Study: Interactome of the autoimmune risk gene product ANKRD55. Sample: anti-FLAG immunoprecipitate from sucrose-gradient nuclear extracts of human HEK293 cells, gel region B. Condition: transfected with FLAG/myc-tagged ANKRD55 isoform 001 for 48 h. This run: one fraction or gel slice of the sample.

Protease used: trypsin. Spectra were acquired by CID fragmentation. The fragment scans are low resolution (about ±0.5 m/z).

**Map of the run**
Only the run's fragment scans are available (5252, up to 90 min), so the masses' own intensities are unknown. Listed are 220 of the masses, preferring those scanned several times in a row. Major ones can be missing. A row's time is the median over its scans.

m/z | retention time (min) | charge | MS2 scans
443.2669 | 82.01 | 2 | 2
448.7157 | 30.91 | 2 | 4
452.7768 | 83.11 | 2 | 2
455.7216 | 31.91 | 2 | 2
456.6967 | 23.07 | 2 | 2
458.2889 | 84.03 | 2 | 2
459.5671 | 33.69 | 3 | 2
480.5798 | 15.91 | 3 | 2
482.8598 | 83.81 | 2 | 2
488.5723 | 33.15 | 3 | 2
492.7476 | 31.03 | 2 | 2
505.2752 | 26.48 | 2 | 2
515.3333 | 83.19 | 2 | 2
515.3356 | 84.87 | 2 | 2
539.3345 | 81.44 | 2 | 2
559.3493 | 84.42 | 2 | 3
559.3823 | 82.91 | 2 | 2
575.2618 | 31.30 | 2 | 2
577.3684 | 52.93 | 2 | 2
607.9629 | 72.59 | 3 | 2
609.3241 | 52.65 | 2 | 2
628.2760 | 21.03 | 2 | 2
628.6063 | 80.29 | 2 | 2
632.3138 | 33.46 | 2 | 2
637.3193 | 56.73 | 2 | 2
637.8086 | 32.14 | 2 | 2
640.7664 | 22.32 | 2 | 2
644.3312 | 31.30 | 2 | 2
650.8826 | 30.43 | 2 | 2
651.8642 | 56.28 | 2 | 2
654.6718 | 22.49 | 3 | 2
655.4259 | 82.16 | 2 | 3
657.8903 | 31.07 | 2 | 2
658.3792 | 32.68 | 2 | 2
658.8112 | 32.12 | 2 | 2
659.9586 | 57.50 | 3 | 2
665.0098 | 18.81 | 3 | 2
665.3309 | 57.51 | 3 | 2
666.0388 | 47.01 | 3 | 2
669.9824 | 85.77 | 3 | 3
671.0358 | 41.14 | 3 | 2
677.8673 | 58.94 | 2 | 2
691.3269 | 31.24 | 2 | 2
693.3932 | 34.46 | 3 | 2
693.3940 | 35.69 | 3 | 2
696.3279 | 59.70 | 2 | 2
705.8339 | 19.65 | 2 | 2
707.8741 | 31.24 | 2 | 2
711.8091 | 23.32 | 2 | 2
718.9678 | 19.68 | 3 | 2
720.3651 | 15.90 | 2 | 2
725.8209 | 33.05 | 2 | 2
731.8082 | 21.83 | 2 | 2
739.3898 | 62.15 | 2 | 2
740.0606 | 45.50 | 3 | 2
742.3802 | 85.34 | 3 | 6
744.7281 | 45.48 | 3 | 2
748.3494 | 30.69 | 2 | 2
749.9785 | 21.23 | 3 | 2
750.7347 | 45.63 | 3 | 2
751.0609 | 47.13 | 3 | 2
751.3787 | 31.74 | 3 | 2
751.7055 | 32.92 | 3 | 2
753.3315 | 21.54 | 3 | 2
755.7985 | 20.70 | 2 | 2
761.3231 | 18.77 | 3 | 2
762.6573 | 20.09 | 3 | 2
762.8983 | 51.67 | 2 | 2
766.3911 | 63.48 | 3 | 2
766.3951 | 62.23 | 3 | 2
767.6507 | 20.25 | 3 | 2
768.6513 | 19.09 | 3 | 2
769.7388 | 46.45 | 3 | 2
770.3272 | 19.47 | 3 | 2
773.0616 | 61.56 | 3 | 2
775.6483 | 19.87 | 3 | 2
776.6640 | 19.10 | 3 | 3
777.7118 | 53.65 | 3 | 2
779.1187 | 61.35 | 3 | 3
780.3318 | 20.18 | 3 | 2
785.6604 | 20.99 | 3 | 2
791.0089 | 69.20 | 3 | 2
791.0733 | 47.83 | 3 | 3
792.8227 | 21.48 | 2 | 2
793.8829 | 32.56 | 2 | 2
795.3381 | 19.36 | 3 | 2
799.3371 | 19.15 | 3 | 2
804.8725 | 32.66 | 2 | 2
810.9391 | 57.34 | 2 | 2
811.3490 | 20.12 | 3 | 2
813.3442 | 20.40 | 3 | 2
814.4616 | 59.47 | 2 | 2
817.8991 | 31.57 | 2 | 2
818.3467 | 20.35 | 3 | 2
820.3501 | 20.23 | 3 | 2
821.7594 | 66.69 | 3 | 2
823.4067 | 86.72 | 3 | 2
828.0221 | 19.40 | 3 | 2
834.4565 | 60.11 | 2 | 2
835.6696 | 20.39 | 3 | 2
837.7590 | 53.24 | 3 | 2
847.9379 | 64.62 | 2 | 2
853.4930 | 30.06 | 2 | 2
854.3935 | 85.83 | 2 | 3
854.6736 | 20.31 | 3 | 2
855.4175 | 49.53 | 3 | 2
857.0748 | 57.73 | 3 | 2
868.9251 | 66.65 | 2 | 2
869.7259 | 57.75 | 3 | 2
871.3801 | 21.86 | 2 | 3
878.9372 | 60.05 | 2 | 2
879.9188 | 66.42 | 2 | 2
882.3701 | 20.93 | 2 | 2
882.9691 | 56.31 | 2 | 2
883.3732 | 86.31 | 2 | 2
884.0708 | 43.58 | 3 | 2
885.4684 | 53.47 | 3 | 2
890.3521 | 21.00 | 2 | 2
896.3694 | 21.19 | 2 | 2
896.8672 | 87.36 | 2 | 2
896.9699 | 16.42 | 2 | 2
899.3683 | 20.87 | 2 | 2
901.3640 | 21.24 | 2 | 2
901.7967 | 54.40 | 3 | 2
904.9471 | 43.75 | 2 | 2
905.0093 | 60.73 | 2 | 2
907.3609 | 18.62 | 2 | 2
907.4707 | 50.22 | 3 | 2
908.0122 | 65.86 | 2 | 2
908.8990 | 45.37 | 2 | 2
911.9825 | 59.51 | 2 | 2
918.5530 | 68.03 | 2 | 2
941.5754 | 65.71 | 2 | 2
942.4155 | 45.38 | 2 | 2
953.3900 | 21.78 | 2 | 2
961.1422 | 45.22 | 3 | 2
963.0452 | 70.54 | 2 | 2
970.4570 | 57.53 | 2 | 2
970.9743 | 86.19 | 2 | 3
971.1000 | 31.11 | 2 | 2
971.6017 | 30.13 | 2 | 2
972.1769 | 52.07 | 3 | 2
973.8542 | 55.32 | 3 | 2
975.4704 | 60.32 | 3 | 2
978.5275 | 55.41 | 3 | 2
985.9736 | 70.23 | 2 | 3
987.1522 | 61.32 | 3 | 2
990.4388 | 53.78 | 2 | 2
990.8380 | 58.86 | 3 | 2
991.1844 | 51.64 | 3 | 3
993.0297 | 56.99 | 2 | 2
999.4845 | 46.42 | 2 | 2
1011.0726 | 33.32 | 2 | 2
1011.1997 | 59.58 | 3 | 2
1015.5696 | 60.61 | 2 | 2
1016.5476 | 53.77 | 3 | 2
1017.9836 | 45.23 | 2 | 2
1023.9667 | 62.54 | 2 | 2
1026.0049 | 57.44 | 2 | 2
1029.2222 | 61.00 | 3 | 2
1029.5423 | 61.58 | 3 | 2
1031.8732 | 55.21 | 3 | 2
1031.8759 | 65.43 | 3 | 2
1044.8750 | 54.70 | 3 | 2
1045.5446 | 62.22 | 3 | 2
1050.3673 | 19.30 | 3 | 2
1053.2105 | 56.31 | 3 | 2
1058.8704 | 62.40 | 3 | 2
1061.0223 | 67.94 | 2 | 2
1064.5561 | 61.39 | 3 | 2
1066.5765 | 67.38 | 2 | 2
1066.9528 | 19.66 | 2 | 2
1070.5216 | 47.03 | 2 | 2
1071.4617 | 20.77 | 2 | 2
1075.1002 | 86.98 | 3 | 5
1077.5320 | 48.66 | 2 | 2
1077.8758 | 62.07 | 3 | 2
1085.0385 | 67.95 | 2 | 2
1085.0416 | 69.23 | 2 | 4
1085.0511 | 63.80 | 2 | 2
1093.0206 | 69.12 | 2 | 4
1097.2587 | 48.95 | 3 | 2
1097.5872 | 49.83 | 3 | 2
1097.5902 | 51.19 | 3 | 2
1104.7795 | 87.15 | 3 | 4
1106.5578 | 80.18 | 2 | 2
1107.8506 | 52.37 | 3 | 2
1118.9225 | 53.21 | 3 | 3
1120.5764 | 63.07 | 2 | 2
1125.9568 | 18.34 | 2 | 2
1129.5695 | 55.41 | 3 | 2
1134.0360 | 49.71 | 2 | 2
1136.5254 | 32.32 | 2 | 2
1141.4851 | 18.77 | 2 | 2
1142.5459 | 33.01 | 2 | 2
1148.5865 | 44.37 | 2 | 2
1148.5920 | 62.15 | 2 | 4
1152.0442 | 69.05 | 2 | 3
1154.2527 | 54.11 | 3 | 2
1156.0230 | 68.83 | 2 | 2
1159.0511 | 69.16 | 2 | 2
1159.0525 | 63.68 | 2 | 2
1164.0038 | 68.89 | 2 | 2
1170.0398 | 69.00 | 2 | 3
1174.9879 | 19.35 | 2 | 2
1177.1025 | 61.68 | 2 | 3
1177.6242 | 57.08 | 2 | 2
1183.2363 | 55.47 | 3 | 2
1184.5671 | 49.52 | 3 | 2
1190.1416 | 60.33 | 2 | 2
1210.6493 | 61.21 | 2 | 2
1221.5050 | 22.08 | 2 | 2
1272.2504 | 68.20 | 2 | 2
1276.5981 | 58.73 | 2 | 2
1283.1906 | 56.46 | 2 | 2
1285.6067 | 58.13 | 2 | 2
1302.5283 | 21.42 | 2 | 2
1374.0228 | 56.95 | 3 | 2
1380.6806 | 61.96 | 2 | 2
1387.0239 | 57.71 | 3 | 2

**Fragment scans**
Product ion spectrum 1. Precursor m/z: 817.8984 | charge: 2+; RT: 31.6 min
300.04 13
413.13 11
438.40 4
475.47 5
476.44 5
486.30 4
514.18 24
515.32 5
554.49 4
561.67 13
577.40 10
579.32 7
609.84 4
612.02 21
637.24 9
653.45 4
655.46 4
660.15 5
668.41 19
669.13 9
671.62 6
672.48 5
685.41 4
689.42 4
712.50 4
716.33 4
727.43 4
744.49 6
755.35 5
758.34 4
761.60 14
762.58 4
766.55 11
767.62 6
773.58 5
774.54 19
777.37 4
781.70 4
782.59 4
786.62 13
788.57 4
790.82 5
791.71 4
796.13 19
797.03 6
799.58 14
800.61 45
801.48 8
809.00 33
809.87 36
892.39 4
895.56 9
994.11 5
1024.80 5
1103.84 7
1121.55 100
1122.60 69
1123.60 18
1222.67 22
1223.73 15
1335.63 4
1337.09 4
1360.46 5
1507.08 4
Interpretation: [+42.0106]-AGELTPEEEAQYKK
Estimated confidence: secure
Labelled peaks:
1121.55	y9+
1122.60	y9+ isotope
809.87	p-NH3++
809.00	p-H2O++
514.18	b5+
1222.67	y10+
612.02	y10++
668.41	y11++
1223.73	y10+ isotope
761.60	y13++
300.04	b3+
561.67	y9++
413.13	b4+
766.55	y6+
637.24	y5+
895.56	y7+
767.62	y6+ isotope
1360.46	b12+
515.32	b5+ isotope
1335.63	y11+
486.30	a5+
438.40	y3+

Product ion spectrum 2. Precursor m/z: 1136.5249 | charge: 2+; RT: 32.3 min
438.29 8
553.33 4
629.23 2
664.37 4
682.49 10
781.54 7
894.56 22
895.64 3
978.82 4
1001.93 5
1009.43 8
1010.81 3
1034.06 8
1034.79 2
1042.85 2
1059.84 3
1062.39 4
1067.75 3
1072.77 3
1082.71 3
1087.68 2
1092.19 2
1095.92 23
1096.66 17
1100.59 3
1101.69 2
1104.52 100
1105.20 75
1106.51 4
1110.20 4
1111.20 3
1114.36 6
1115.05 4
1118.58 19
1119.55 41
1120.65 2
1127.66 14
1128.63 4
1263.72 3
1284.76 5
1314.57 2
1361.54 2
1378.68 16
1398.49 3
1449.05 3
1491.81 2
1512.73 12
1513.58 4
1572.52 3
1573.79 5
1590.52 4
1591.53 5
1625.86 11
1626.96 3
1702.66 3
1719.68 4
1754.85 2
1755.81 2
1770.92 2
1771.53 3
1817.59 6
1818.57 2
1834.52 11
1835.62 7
Interpretation: TSQNSELNNM[+15.9949]QDLVEDYKK
Estimated confidence: secure
Labelled peaks:
1119.55	y9-H2O+
894.56	y7+
1118.58	b10-NH3+
1378.68	b12+
1127.66	p-H2O++
1512.73	y12+
1625.86	y13+
682.49	y5+
438.29	y3+
1009.43	y8+
781.54	y6+
1284.76	y10+
1573.79	b14-NH3+
1719.68	b15+
553.33	y4+
664.37	y5-H2O+
1513.58	y12+ isotope
895.64	y7+ isotope
1702.66	b15-NH3+
1626.96	y13+ isotope
1263.72	b11+
1361.54	b12-NH3+
1491.81	b13+
629.23	b6-H2O+
1755.81	y14+ isotope
1754.85	y14+

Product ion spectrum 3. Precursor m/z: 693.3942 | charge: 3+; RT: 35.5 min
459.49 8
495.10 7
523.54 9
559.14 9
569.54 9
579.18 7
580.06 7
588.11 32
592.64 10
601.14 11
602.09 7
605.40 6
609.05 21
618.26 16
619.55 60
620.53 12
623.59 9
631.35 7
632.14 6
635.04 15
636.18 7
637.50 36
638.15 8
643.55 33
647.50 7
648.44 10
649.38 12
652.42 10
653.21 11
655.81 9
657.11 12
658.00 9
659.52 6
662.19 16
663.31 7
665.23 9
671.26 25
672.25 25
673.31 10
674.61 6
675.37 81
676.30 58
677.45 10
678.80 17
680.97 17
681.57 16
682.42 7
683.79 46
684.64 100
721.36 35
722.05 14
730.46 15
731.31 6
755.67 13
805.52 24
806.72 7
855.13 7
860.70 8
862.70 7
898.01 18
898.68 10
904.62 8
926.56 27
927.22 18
Interpretation: LLSVRPGH[+57.0215]QEVSVPPHLR
Estimated confidence: outside chance
Could also be: LLSVRPGHQE[+57.0215]VSVPPHLR (outside chance)
Positional isomers that this scan does not fully resolve.
Labelled peaks for the first candidate:
619.55	y5+
637.50	b11++
721.36	b13-H2O++
588.11	b10++
926.56	y16++
805.52	y7+
680.97	b12++
730.46	b13++
755.67	y13++
620.53	y5+ isotope
649.38	b6-NH3+
648.44	b6-H2O+
523.54	b9++
459.49	b8++
904.62	y8+

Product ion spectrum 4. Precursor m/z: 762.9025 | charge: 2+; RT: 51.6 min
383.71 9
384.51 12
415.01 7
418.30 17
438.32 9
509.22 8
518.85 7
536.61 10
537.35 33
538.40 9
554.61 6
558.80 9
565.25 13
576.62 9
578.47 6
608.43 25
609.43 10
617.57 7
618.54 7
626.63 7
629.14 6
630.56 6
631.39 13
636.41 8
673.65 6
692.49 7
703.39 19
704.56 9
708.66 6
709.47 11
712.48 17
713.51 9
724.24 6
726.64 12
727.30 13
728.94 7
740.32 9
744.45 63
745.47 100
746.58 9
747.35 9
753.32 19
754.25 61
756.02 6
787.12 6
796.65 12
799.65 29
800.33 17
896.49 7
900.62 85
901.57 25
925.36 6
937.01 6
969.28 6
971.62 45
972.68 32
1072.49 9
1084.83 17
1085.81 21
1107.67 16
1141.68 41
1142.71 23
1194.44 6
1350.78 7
Interpretation: VGNLGLATSFFNER
Estimated confidence: probable
Labelled peaks:
900.62	y7+
754.25	p-H2O++
971.62	y8+
1141.68	y10+
537.35	b6-NH3+
972.68	y8+ isotope
799.65	y6+
608.43	b7-NH3+
901.57	y7+ isotope
1142.71	y10+ isotope
712.48	y5+
1084.83	y9+
418.30	y3+
1107.67	b11+
565.25	y4+
796.65	b9-NH3+
384.51	b4+
726.64	b8+
709.47	b8-NH3+
609.43	b7-NH3+ isotope
536.61	b6-H2O+
538.40	b6-NH3+ isotope
713.51	y5+ isotope
554.61	b6+
708.66	b8-H2O+

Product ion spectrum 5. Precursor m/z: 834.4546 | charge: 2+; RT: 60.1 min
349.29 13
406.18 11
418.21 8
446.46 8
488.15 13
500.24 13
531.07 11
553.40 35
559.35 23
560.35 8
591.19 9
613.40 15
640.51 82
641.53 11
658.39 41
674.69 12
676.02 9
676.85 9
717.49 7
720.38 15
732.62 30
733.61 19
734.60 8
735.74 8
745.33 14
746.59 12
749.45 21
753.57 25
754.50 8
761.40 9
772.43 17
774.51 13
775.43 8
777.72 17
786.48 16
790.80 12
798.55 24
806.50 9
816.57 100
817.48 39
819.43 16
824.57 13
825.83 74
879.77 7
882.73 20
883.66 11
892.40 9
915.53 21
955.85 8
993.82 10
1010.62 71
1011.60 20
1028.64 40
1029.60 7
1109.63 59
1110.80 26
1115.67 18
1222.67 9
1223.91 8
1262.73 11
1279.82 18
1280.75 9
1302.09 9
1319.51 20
Interpretation: LGFAGLVQEISFGTTK
Estimated confidence: secure
Labelled peaks:
825.83	p-H2O++
1010.62	y9+
1109.63	y10+
658.39	b7+
1028.64	b10+
553.40	y5+
1110.80	y10+ isotope
753.57	y7+
559.35	b6+
749.45	y14++
915.53	b9+
1115.67	b11+
1279.82	y12+
786.48	b8+
349.29	y3+
1262.73	b12+
406.18	y4+
1222.67	y11+
1280.75	y12+ isotope
676.02	y13++
560.35	b6+ isotope
418.21	a5+
754.50	y7+ isotope
1029.60	b10+ isotope

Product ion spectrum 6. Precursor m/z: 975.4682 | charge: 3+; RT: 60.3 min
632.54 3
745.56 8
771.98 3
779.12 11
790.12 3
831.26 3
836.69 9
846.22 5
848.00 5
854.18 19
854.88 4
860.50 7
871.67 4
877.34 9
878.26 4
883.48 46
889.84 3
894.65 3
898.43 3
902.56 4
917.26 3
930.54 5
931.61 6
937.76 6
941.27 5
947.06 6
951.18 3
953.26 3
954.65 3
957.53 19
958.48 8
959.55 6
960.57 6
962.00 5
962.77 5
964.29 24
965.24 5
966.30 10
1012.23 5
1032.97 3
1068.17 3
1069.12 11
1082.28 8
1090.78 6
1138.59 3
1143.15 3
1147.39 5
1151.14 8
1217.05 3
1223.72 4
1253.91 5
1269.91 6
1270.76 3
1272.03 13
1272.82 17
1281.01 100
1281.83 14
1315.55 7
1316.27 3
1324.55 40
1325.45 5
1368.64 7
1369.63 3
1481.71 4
Interpretation: NYSPYYNTIDDLKDQIVDLTVGNNK plus a sodium ion in place of a proton (+21.982 Da), site not determined
Estimated confidence: probable
Labelled peaks:
1281.01	y22++
883.48	y23+++
1324.55	y23++
854.18	b14-H2O++ or y22+++
1272.03	y22-H2O++ or y22-NH3++
779.12	y14++
1069.12	y19++
877.34	y23-H2O+++
836.69	y15++
745.56	y7+
1368.64	b11+
860.50	y8+
1090.78	b18++
1012.23	y18++
1481.71	b12+
902.56	b7+
1369.63	b11+ isotope

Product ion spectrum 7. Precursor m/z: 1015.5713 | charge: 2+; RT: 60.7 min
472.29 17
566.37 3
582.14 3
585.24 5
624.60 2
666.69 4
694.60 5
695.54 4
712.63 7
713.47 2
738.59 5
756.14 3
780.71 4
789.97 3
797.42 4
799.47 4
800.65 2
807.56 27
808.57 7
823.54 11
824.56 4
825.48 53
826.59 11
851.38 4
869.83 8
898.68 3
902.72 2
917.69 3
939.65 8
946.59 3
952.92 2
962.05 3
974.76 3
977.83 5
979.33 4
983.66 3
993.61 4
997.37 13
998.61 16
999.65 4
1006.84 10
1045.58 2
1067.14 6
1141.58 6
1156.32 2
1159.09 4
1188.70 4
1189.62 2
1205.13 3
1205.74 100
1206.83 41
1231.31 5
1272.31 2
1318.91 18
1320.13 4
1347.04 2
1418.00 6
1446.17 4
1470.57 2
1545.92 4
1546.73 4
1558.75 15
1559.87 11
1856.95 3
Interpretation: GGEGALQVLPPLVDVIPEAR
Estimated confidence: probable
Labelled peaks:
1205.74	y11+
825.48	b9+
1206.83	y11+ isotope
807.56	b9-H2O+
1318.91	y12+
472.29	y4+
1558.75	b16+
826.59	b9+ isotope
1559.87	b16+ isotope
1006.84	p-H2O++
1545.92	y14+
799.47	y7+
1546.73	y14+ isotope
797.42	a9+
993.61	y9-H2O+
1188.70	y11-NH3+
898.68	y8+
800.65	y7+ isotope
1189.62	y11-NH3+ isotope

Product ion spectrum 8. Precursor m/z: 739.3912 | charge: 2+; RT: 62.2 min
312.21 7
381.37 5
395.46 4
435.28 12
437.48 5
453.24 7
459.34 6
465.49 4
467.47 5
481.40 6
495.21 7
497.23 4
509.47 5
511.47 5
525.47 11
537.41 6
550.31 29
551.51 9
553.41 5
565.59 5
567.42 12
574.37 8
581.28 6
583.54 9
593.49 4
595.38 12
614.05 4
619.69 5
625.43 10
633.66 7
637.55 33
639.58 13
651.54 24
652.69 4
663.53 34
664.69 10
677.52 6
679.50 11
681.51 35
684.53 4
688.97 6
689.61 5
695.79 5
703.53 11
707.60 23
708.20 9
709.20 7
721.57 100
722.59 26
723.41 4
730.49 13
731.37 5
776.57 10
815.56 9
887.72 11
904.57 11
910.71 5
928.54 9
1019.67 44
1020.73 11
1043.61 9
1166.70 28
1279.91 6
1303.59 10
Interpretation: TPLFDQIIDM[+15.9949]LR
Estimated confidence: secure
Labelled peaks:
1019.67	y8+
663.53	y5+
550.31	y4+
1166.70	y9+
730.49	p-H2O++
435.28	y3+
1020.73	y8+ isotope
904.57	y7+
664.69	y5+ isotope
776.57	y6+
815.56	b7+
1043.61	b9+
928.54	b8+
551.51	y4+ isotope
574.37	b5+
312.21	b3+
459.34	b4+
688.97	y11++
910.71	b8-H2O+
684.53	b6-H2O+

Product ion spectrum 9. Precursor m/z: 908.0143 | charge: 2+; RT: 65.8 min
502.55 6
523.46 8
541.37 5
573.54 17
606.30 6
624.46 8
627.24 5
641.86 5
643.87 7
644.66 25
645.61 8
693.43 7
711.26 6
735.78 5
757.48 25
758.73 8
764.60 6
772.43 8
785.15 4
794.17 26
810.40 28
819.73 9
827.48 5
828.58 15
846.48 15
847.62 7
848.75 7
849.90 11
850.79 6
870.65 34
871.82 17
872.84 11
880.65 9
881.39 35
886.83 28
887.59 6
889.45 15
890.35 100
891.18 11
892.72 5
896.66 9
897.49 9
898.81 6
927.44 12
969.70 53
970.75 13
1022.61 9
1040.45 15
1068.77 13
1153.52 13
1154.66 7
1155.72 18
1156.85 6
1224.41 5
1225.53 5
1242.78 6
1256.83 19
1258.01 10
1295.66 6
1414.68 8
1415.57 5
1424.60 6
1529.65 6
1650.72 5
Interpretation: EVGDGTTSVVIIAAELLK
Estimated confidence: secure
Labelled peaks:
969.70	y9+
870.65	y8+
794.17	y16++
757.48	y7+
644.66	y6+
1256.83	y12+
1155.72	y11+
573.54	y5+
871.82	y8+ isotope
846.48	b9+
1068.77	y10+
970.75	y9+ isotope
927.44	b10-H2O+
1258.01	y12+ isotope
645.61	y6+ isotope
847.62	b9+ isotope
502.55	y4+
1295.66	b14-H2O+
1242.78	b13+
1156.85	y11+ isotope
541.37	b6-H2O+

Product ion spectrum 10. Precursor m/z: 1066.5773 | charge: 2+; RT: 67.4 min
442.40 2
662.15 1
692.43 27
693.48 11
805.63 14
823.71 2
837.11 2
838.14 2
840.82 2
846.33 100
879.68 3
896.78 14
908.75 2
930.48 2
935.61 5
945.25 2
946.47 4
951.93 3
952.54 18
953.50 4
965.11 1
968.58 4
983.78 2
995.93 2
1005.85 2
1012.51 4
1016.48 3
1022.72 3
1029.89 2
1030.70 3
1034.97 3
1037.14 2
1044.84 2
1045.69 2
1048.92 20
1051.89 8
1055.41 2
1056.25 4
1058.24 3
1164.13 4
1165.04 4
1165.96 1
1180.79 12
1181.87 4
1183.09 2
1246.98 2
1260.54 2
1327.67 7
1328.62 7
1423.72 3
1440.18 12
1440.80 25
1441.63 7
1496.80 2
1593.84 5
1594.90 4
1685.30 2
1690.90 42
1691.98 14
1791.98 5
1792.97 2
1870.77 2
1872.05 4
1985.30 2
Interpretation: IQVTPPGFQLVFLPFADDK
Estimated confidence: secure
Labelled peaks:
846.33	y15++
1690.90	y15+
692.43	y6+
1440.80	b13+
952.54	y8+
805.63	y7+
1691.98	y15+ isotope
896.78	y16++
1180.79	b11+
1051.89	y9+
1441.63	b13+ isotope
1327.67	b12+
1328.62	b12+ isotope
935.61	y8-NH3+
1791.98	y16+
1593.84	y14+
968.58	b9+
953.50	y8+ isotope
1594.90	y14+ isotope
1181.87	b11+ isotope
1423.72	b13-NH3+
442.40	b4+
1792.97	y16+ isotope
1496.80	y13+

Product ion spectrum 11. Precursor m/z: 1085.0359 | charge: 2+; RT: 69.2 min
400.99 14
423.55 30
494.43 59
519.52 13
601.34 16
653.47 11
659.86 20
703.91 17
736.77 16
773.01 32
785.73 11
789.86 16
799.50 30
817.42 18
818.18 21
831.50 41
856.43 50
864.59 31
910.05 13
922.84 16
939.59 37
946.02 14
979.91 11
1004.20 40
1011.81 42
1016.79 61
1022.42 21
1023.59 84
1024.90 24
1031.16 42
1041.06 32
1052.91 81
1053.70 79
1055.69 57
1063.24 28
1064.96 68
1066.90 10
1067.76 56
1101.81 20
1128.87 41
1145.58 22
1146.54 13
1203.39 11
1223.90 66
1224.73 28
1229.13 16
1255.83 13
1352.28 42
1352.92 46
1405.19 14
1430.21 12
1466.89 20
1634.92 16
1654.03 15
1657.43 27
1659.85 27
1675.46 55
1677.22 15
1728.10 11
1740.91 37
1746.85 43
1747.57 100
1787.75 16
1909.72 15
Interpretation: ADLEM[+15.9949]QIESLTE[+57.0215]ELAYLK
Estimated confidence: favoured
Could also be: ADLEM[+15.9949]QIESLTEE[+57.0215]LAYLK (outside chance)
Positional isomers that this scan does not fully resolve.
Labelled peaks for the first candidate:
1023.59	y8+
1223.90	y10+
494.43	y4+
1352.92	y11+
1746.85	b15+
1740.91	y14+
799.50	b7-H2O+
423.55	y3+
1224.73	y10+ isotope
817.42	b7+
1909.72	b16+

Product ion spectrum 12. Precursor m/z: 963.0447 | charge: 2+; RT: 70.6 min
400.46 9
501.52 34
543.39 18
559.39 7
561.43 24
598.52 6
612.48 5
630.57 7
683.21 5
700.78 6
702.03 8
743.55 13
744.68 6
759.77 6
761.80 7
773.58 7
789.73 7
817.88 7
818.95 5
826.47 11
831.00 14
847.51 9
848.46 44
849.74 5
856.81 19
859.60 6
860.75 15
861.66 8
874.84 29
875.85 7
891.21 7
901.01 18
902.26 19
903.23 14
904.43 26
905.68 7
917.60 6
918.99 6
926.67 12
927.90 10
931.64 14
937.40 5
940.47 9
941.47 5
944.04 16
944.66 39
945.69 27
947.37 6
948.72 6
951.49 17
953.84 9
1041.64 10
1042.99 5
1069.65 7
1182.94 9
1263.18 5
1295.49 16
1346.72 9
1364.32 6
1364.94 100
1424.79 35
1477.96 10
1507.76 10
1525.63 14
Interpretation: TGAFALPILNALLETPQR
Estimated confidence: secure
Labelled peaks:
1364.94	y12+
848.46	y15++
1424.79	b14+
501.52	y4+
561.43	b6+
856.81	y7+
543.39	b6-H2O+
743.55	y6+
1477.96	y13+
1041.64	y9+
1182.94	b12+
400.46	y3+
1069.65	b11+
744.68	y6+ isotope
612.48	y5-H2O+
683.21	y12++

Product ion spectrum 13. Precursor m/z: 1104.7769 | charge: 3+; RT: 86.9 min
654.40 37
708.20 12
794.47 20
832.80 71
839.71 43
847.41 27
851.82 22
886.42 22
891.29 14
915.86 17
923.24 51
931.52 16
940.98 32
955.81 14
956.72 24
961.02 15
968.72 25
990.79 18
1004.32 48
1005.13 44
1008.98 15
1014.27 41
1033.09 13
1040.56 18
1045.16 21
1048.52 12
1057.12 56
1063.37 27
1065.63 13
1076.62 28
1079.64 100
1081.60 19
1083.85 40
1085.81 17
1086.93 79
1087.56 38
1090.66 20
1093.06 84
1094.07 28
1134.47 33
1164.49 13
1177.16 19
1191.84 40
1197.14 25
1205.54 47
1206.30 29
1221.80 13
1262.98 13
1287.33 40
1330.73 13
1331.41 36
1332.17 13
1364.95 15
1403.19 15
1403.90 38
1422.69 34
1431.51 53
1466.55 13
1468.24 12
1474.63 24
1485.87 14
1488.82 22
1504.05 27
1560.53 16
Interpretation: GSYGSGGSSYGSGGGSYGSGGGGGGHGSYGSGSSSGGYR
Estimated confidence: probable
Labelled peaks:
1057.12	y37+++
1431.51	y34++ or b35++
923.24	y22++
1004.32	y23++
1205.54	y29++
1287.33	y30++
1076.62	y25++
1474.63	y35++
1177.16	y28++
1164.49	y12+
1330.73	y31++
1262.98	b31-H2O++

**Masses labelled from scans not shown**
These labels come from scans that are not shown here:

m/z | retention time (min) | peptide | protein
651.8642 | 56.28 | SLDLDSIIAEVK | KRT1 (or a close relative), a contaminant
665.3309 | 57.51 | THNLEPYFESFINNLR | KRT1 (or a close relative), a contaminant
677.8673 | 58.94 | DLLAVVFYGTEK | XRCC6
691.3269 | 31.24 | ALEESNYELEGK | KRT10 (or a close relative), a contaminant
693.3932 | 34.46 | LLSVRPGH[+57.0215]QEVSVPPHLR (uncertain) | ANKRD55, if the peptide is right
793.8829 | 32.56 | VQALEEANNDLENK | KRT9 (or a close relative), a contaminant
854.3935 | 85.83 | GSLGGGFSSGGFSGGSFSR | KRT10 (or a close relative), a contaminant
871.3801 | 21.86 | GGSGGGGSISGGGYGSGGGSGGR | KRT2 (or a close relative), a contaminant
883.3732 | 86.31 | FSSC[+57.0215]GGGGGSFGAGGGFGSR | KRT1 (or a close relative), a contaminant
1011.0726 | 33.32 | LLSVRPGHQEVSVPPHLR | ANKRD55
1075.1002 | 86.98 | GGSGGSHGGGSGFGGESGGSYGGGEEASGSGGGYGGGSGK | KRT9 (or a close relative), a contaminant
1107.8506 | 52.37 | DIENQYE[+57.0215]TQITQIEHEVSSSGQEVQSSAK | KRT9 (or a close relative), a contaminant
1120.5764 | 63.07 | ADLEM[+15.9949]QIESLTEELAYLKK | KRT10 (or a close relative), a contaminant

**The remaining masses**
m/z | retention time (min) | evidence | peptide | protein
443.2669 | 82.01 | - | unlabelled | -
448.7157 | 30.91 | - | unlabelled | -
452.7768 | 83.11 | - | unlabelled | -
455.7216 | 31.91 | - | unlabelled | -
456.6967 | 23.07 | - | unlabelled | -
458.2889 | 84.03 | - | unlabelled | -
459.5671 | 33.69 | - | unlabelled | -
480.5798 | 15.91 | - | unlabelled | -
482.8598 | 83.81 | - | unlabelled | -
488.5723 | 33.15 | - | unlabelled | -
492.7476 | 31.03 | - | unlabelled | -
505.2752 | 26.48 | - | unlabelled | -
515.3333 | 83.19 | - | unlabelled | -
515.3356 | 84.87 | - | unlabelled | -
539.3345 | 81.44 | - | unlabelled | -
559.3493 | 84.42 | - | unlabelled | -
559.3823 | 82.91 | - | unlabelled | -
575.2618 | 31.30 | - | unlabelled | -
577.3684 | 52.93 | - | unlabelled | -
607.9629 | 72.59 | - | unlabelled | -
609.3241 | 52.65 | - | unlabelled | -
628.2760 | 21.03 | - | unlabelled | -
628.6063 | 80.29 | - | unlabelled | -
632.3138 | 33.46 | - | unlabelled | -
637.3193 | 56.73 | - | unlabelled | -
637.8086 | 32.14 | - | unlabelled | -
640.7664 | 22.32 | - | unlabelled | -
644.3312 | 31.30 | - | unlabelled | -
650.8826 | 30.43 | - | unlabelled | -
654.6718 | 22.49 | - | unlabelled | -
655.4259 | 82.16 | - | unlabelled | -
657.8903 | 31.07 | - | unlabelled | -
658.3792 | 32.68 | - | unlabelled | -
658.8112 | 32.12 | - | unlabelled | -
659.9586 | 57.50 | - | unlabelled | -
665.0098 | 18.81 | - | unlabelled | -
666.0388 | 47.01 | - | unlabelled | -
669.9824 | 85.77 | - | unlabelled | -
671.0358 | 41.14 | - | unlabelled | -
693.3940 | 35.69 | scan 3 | LLSVRPGH[+57.0215]QEVSVPPHLR (only a guess) | ANKRD55, if the peptide is right
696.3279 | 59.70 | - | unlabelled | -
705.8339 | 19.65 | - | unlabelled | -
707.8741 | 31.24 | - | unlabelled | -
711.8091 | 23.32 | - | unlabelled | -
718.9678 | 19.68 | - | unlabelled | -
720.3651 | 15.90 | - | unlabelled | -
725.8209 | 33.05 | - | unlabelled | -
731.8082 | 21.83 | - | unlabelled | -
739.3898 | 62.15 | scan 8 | TPLFDQIIDM[+15.9949]LR | ALDH18A1
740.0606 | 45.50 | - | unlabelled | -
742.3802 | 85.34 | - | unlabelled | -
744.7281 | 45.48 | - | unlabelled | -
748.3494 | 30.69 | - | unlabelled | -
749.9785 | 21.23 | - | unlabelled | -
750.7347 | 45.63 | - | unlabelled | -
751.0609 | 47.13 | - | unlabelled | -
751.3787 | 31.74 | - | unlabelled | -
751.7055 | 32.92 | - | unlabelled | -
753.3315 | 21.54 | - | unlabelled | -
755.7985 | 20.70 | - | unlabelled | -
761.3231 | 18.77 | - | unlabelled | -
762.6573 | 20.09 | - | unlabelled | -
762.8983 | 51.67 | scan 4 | VGNLGLATSFFNER | DDX3X
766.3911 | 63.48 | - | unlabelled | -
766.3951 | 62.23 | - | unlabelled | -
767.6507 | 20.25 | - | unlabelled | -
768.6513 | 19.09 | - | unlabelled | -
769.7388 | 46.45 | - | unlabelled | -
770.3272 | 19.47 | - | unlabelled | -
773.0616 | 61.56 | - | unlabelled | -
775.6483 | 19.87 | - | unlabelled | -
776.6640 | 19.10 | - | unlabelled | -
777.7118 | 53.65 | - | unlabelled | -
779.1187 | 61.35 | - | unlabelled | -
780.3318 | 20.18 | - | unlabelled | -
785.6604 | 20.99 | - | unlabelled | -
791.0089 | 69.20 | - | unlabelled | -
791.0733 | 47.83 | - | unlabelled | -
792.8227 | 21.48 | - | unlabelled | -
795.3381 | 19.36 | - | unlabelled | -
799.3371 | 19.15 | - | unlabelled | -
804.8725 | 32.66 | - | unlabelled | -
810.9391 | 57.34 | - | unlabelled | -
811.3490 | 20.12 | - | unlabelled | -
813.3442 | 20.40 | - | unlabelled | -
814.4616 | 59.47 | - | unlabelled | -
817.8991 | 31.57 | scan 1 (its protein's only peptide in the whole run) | [+42.0106]-AGELTPEEEAQYKK | CALML5, a contaminant (rests on one peptide)
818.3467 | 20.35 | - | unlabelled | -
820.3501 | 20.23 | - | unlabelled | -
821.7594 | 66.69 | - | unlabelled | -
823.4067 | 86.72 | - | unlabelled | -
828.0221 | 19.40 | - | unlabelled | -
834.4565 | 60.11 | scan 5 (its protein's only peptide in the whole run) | LGFAGLVQEISFGTTK | CCT5 (rests on one peptide)
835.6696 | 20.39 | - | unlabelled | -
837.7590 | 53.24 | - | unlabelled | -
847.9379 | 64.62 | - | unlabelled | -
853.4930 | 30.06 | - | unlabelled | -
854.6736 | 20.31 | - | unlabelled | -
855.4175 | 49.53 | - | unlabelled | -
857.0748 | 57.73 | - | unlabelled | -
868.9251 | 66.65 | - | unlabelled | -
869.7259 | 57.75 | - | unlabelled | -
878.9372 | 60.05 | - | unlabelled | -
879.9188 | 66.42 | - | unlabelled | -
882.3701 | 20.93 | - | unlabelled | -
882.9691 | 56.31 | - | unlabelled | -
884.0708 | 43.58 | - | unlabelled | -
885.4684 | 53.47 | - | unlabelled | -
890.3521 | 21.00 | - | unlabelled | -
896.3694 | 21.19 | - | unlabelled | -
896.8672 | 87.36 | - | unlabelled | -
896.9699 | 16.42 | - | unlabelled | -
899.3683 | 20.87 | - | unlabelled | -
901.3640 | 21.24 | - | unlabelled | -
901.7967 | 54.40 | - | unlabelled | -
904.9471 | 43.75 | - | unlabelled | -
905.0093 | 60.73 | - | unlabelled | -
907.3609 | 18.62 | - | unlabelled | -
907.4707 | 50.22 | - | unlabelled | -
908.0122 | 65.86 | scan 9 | EVGDGTTSVVIIAAELLK | TCP1
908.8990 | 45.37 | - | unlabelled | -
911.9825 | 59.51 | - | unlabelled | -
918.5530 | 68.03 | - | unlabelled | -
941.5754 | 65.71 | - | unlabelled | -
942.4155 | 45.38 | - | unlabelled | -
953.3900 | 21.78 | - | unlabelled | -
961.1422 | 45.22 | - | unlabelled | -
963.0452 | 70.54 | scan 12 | TGAFALPILNALLETPQR | DDX47
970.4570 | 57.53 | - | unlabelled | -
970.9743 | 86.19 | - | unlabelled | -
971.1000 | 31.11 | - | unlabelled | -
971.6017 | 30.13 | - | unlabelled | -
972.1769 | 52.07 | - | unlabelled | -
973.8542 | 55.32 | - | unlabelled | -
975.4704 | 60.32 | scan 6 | NYSPYYNTIDDLKDQIVDLTVGNNK plus a sodium ion in place of a proton (+21.982 Da), site not determined | KRT9 (or a close relative), a contaminant
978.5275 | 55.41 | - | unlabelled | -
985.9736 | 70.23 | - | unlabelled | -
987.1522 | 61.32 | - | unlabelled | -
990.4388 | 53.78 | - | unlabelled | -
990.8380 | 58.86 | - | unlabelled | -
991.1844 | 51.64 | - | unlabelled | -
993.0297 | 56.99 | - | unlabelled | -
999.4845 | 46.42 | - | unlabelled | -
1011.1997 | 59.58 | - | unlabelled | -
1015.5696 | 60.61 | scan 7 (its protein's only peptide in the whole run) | GGEGALQVLPPLVDVIPEAR | IFT56 (rests on one peptide)
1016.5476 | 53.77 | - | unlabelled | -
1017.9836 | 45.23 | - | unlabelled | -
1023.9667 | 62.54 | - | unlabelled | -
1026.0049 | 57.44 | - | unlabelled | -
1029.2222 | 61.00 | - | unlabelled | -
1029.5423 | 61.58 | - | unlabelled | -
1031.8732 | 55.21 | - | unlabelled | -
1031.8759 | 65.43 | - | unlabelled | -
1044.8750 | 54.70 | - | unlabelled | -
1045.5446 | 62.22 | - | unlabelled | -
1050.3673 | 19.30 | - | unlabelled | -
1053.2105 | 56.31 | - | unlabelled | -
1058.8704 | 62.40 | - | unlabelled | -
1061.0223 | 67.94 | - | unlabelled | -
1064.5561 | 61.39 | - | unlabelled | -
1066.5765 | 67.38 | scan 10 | IQVTPPGFQLVFLPFADDK | XRCC6
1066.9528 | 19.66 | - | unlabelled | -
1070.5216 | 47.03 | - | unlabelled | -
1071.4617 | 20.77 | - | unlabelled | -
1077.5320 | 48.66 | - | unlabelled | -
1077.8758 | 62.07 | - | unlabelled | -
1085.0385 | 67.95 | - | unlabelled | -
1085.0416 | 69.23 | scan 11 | ADLEM[+15.9949]QIESLTE[+57.0215]ELAYLK (site uncertain) | KRT10 (or a close relative), a contaminant
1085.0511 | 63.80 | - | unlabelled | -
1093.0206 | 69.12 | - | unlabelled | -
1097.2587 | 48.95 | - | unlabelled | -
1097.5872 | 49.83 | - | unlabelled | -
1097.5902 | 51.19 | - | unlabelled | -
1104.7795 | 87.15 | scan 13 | GSYGSGGSSYGSGGGSYGSGGGGGGHGSYGSGSSSGGYR | KRT1 (or a close relative), a contaminant
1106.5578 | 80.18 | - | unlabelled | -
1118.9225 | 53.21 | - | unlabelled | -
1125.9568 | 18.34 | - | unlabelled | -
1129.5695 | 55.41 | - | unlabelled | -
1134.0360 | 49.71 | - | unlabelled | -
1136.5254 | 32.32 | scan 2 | TSQNSELNNM[+15.9949]QDLVEDYKK | KRT2 (or a close relative), a contaminant
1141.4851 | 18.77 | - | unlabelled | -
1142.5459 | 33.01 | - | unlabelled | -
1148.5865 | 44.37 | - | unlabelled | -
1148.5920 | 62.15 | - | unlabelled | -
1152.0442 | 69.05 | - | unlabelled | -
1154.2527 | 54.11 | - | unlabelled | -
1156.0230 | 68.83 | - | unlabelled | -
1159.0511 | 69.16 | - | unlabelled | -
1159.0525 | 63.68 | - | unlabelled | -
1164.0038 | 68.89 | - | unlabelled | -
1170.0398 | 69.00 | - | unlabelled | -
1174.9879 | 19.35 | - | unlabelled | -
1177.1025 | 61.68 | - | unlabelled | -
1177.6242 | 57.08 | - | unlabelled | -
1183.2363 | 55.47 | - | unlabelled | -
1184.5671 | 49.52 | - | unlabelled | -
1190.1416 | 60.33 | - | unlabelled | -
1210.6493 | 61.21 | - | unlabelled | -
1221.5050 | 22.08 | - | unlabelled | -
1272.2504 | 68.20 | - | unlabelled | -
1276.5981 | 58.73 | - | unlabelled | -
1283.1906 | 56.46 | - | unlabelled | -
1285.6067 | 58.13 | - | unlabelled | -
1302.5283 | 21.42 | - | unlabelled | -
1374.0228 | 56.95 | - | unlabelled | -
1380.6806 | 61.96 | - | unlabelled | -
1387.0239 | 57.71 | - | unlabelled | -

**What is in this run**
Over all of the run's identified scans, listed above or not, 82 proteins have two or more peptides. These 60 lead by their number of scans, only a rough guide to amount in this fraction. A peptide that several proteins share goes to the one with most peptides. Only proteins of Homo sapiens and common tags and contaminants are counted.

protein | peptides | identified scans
Ankyrin repeat domain-containing protein 55 (ANKRD55, Q3KP44) | 37 | 64
Keratin, type II cytoskeletal 1 (KRT1, P04264), a common contaminant | 32 | 63
Keratin, type I cytoskeletal 10 (KRT10, P13645), a common contaminant | 30 | 54
Trypsin (P00761, Sus scrofa), a common contaminant | 21 | 51
Keratin, type I cytoskeletal 9 (KRT9, P35527), a common contaminant | 22 | 42
Keratin, type II cytoskeletal 2 epidermal (KRT2, P35908), a common contaminant | 24 | 36
Lamin-B1 (LMNB1, P20700) | 19 | 21
Heat shock 70 kDa protein 1A (HSPA1A, P0DMV8) | 15 | 20
Vimentin (VIM, P08670) | 16 | 18
Albumin (ALB, P02769, Bos taurus), a common contaminant | 13 | 16
Keratin, type I cytoskeletal 14 (KRT14, P02533), a common contaminant | 12 | 15
Keratin, type II cytoskeletal 5 (KRT5, P13647), a common contaminant | 13 | 14
Heterogeneous nuclear ribonucleoprotein M (HNRNPM, P52272) | 12 | 12
ATPase family AAA domain-containing protein 3A (ATAD3A, Q9NVI7) | 11 | 12
Probable ATP-dependent RNA helicase DDX17 (DDX17, Q92841) | 10 | 11
Lamin-B2 (LMNB2, Q03252) | 10 | 10
Heterogeneous nuclear ribonucleoprotein K (HNRNPK, P61978) | 10 | 10
Keratin, type II cytoskeletal 6A (KRT6A, P02538), a common contaminant | 9 | 9
ATP-dependent RNA helicase DDX39A (DDX39A, O00148) | 8 | 9
Tubulin beta-4B chain (TUBB4B, P68371) (or a close relative) | 8 | 8
Non-POU domain-containing octamer-binding protein (NONO, Q15233) | 8 | 8
ATP-dependent RNA helicase DDX3X (DDX3X, O00571) | 8 | 8
Actin, cytoplasmic 2 (ACTG1, P63261) (or a close relative) | 7 | 8
Keratin, type I cytoskeletal 16 (KRT16, P08779), a common contaminant | 7 | 8
Eukaryotic initiation factor 4A-I (EIF4A1, P60842) | 6 | 8
Eukaryotic initiation factor 4A-III (EIF4A3, P38919) | 7 | 7
Heat shock cognate 71 kDa protein (HSPA8, P11142) | 6 | 7
Heterogeneous nuclear ribonucleoprotein U (HNRNPU, Q00839) | 6 | 6
Apoptosis-inducing factor 1, mitochondrial (AIFM1, O95831) | 6 | 6
RuvB-like 2 (RUVBL2, Q9Y230) | 6 | 6
Probable ATP-dependent RNA helicase DDX47 (DDX47, Q9H0S4) | 5 | 6
Nuclear RNA export factor 1 (NXF1, Q9UBU9) | 5 | 6
T-complex protein 1 subunit alpha (TCP1, P17987) | 5 | 6
Serpin B3 (SERPINB3, P29508) | 5 | 5
ATP-dependent RNA helicase A (DHX9, Q08211) | 5 | 5
Tubulin alpha-1A chain (TUBA1A, Q71U36) (or a close relative) | 5 | 5
Insulin receptor substrate 4 (IRS4, O14654) | 5 | 5
RuvB-like 1 (RUVBL1, Q9Y265) | 5 | 5
Elongation factor 1-alpha 1 (EEF1A1, P68104) (or a close relative) | 3 | 5
X-ray repair cross-complementing protein 6 (XRCC6, P12956) | 3 | 5
Protein S100-A9 (S100A9, P06702) | 3 | 5
Heterogeneous nuclear ribonucleoprotein H (HNRNPH1, P31943) (or a close relative) | 4 | 4
Heterogeneous nuclear ribonucleoproteins C1/C2 (HNRNPC, P07910) | 4 | 4
Poly [ADP-ribose] polymerase 1 (PARP1, P09874) | 4 | 4
Probable ATP-dependent RNA helicase DDX5 (DDX5, P17844) | 4 | 4
Nucleolar RNA helicase 2 (DDX21, Q9NR30) | 4 | 4
Insulin-like growth factor 2 mRNA-binding protein 1 (IGF2BP1, Q9NZI8) | 4 | 4
Splicing factor, proline- and glutamine-rich (SFPQ, P23246) | 4 | 4
Delta-1-pyrroline-5-carboxylate synthase (ALDH18A1, P54886) | 3 | 4
Galectin-7 (LGALS7, P47929) | 3 | 3
Large ribosomal subunit protein uL3 (RPL3, P39023) | 3 | 3
Desmoplakin (DSP, P15924) | 3 | 3
Polyadenylate-binding protein 1 (PABPC1, P11940) (or a close relative) | 3 | 3
Probable ATP-dependent RNA helicase DDX52 (DDX52, Q9Y2R4) | 3 | 3
Desmoglein-1 (DSG1, Q02413), a common contaminant | 3 | 3
U4/U6 small nuclear ribonucleoprotein Prp31 (PRPF31, Q8WWY3) | 3 | 3
Crooked neck-like protein 1 (CRNKL1, Q9BZJ0) | 3 | 3
Filaggrin-2 (FLG2, Q5D862), a common contaminant | 3 | 3
Eukaryotic translation initiation factor 2 subunit 3 (EIF2S3, P41091) | 2 | 2
Keratin, type II cytoskeletal 78 (KRT78, Q8N1N4), a common contaminant | 2 | 2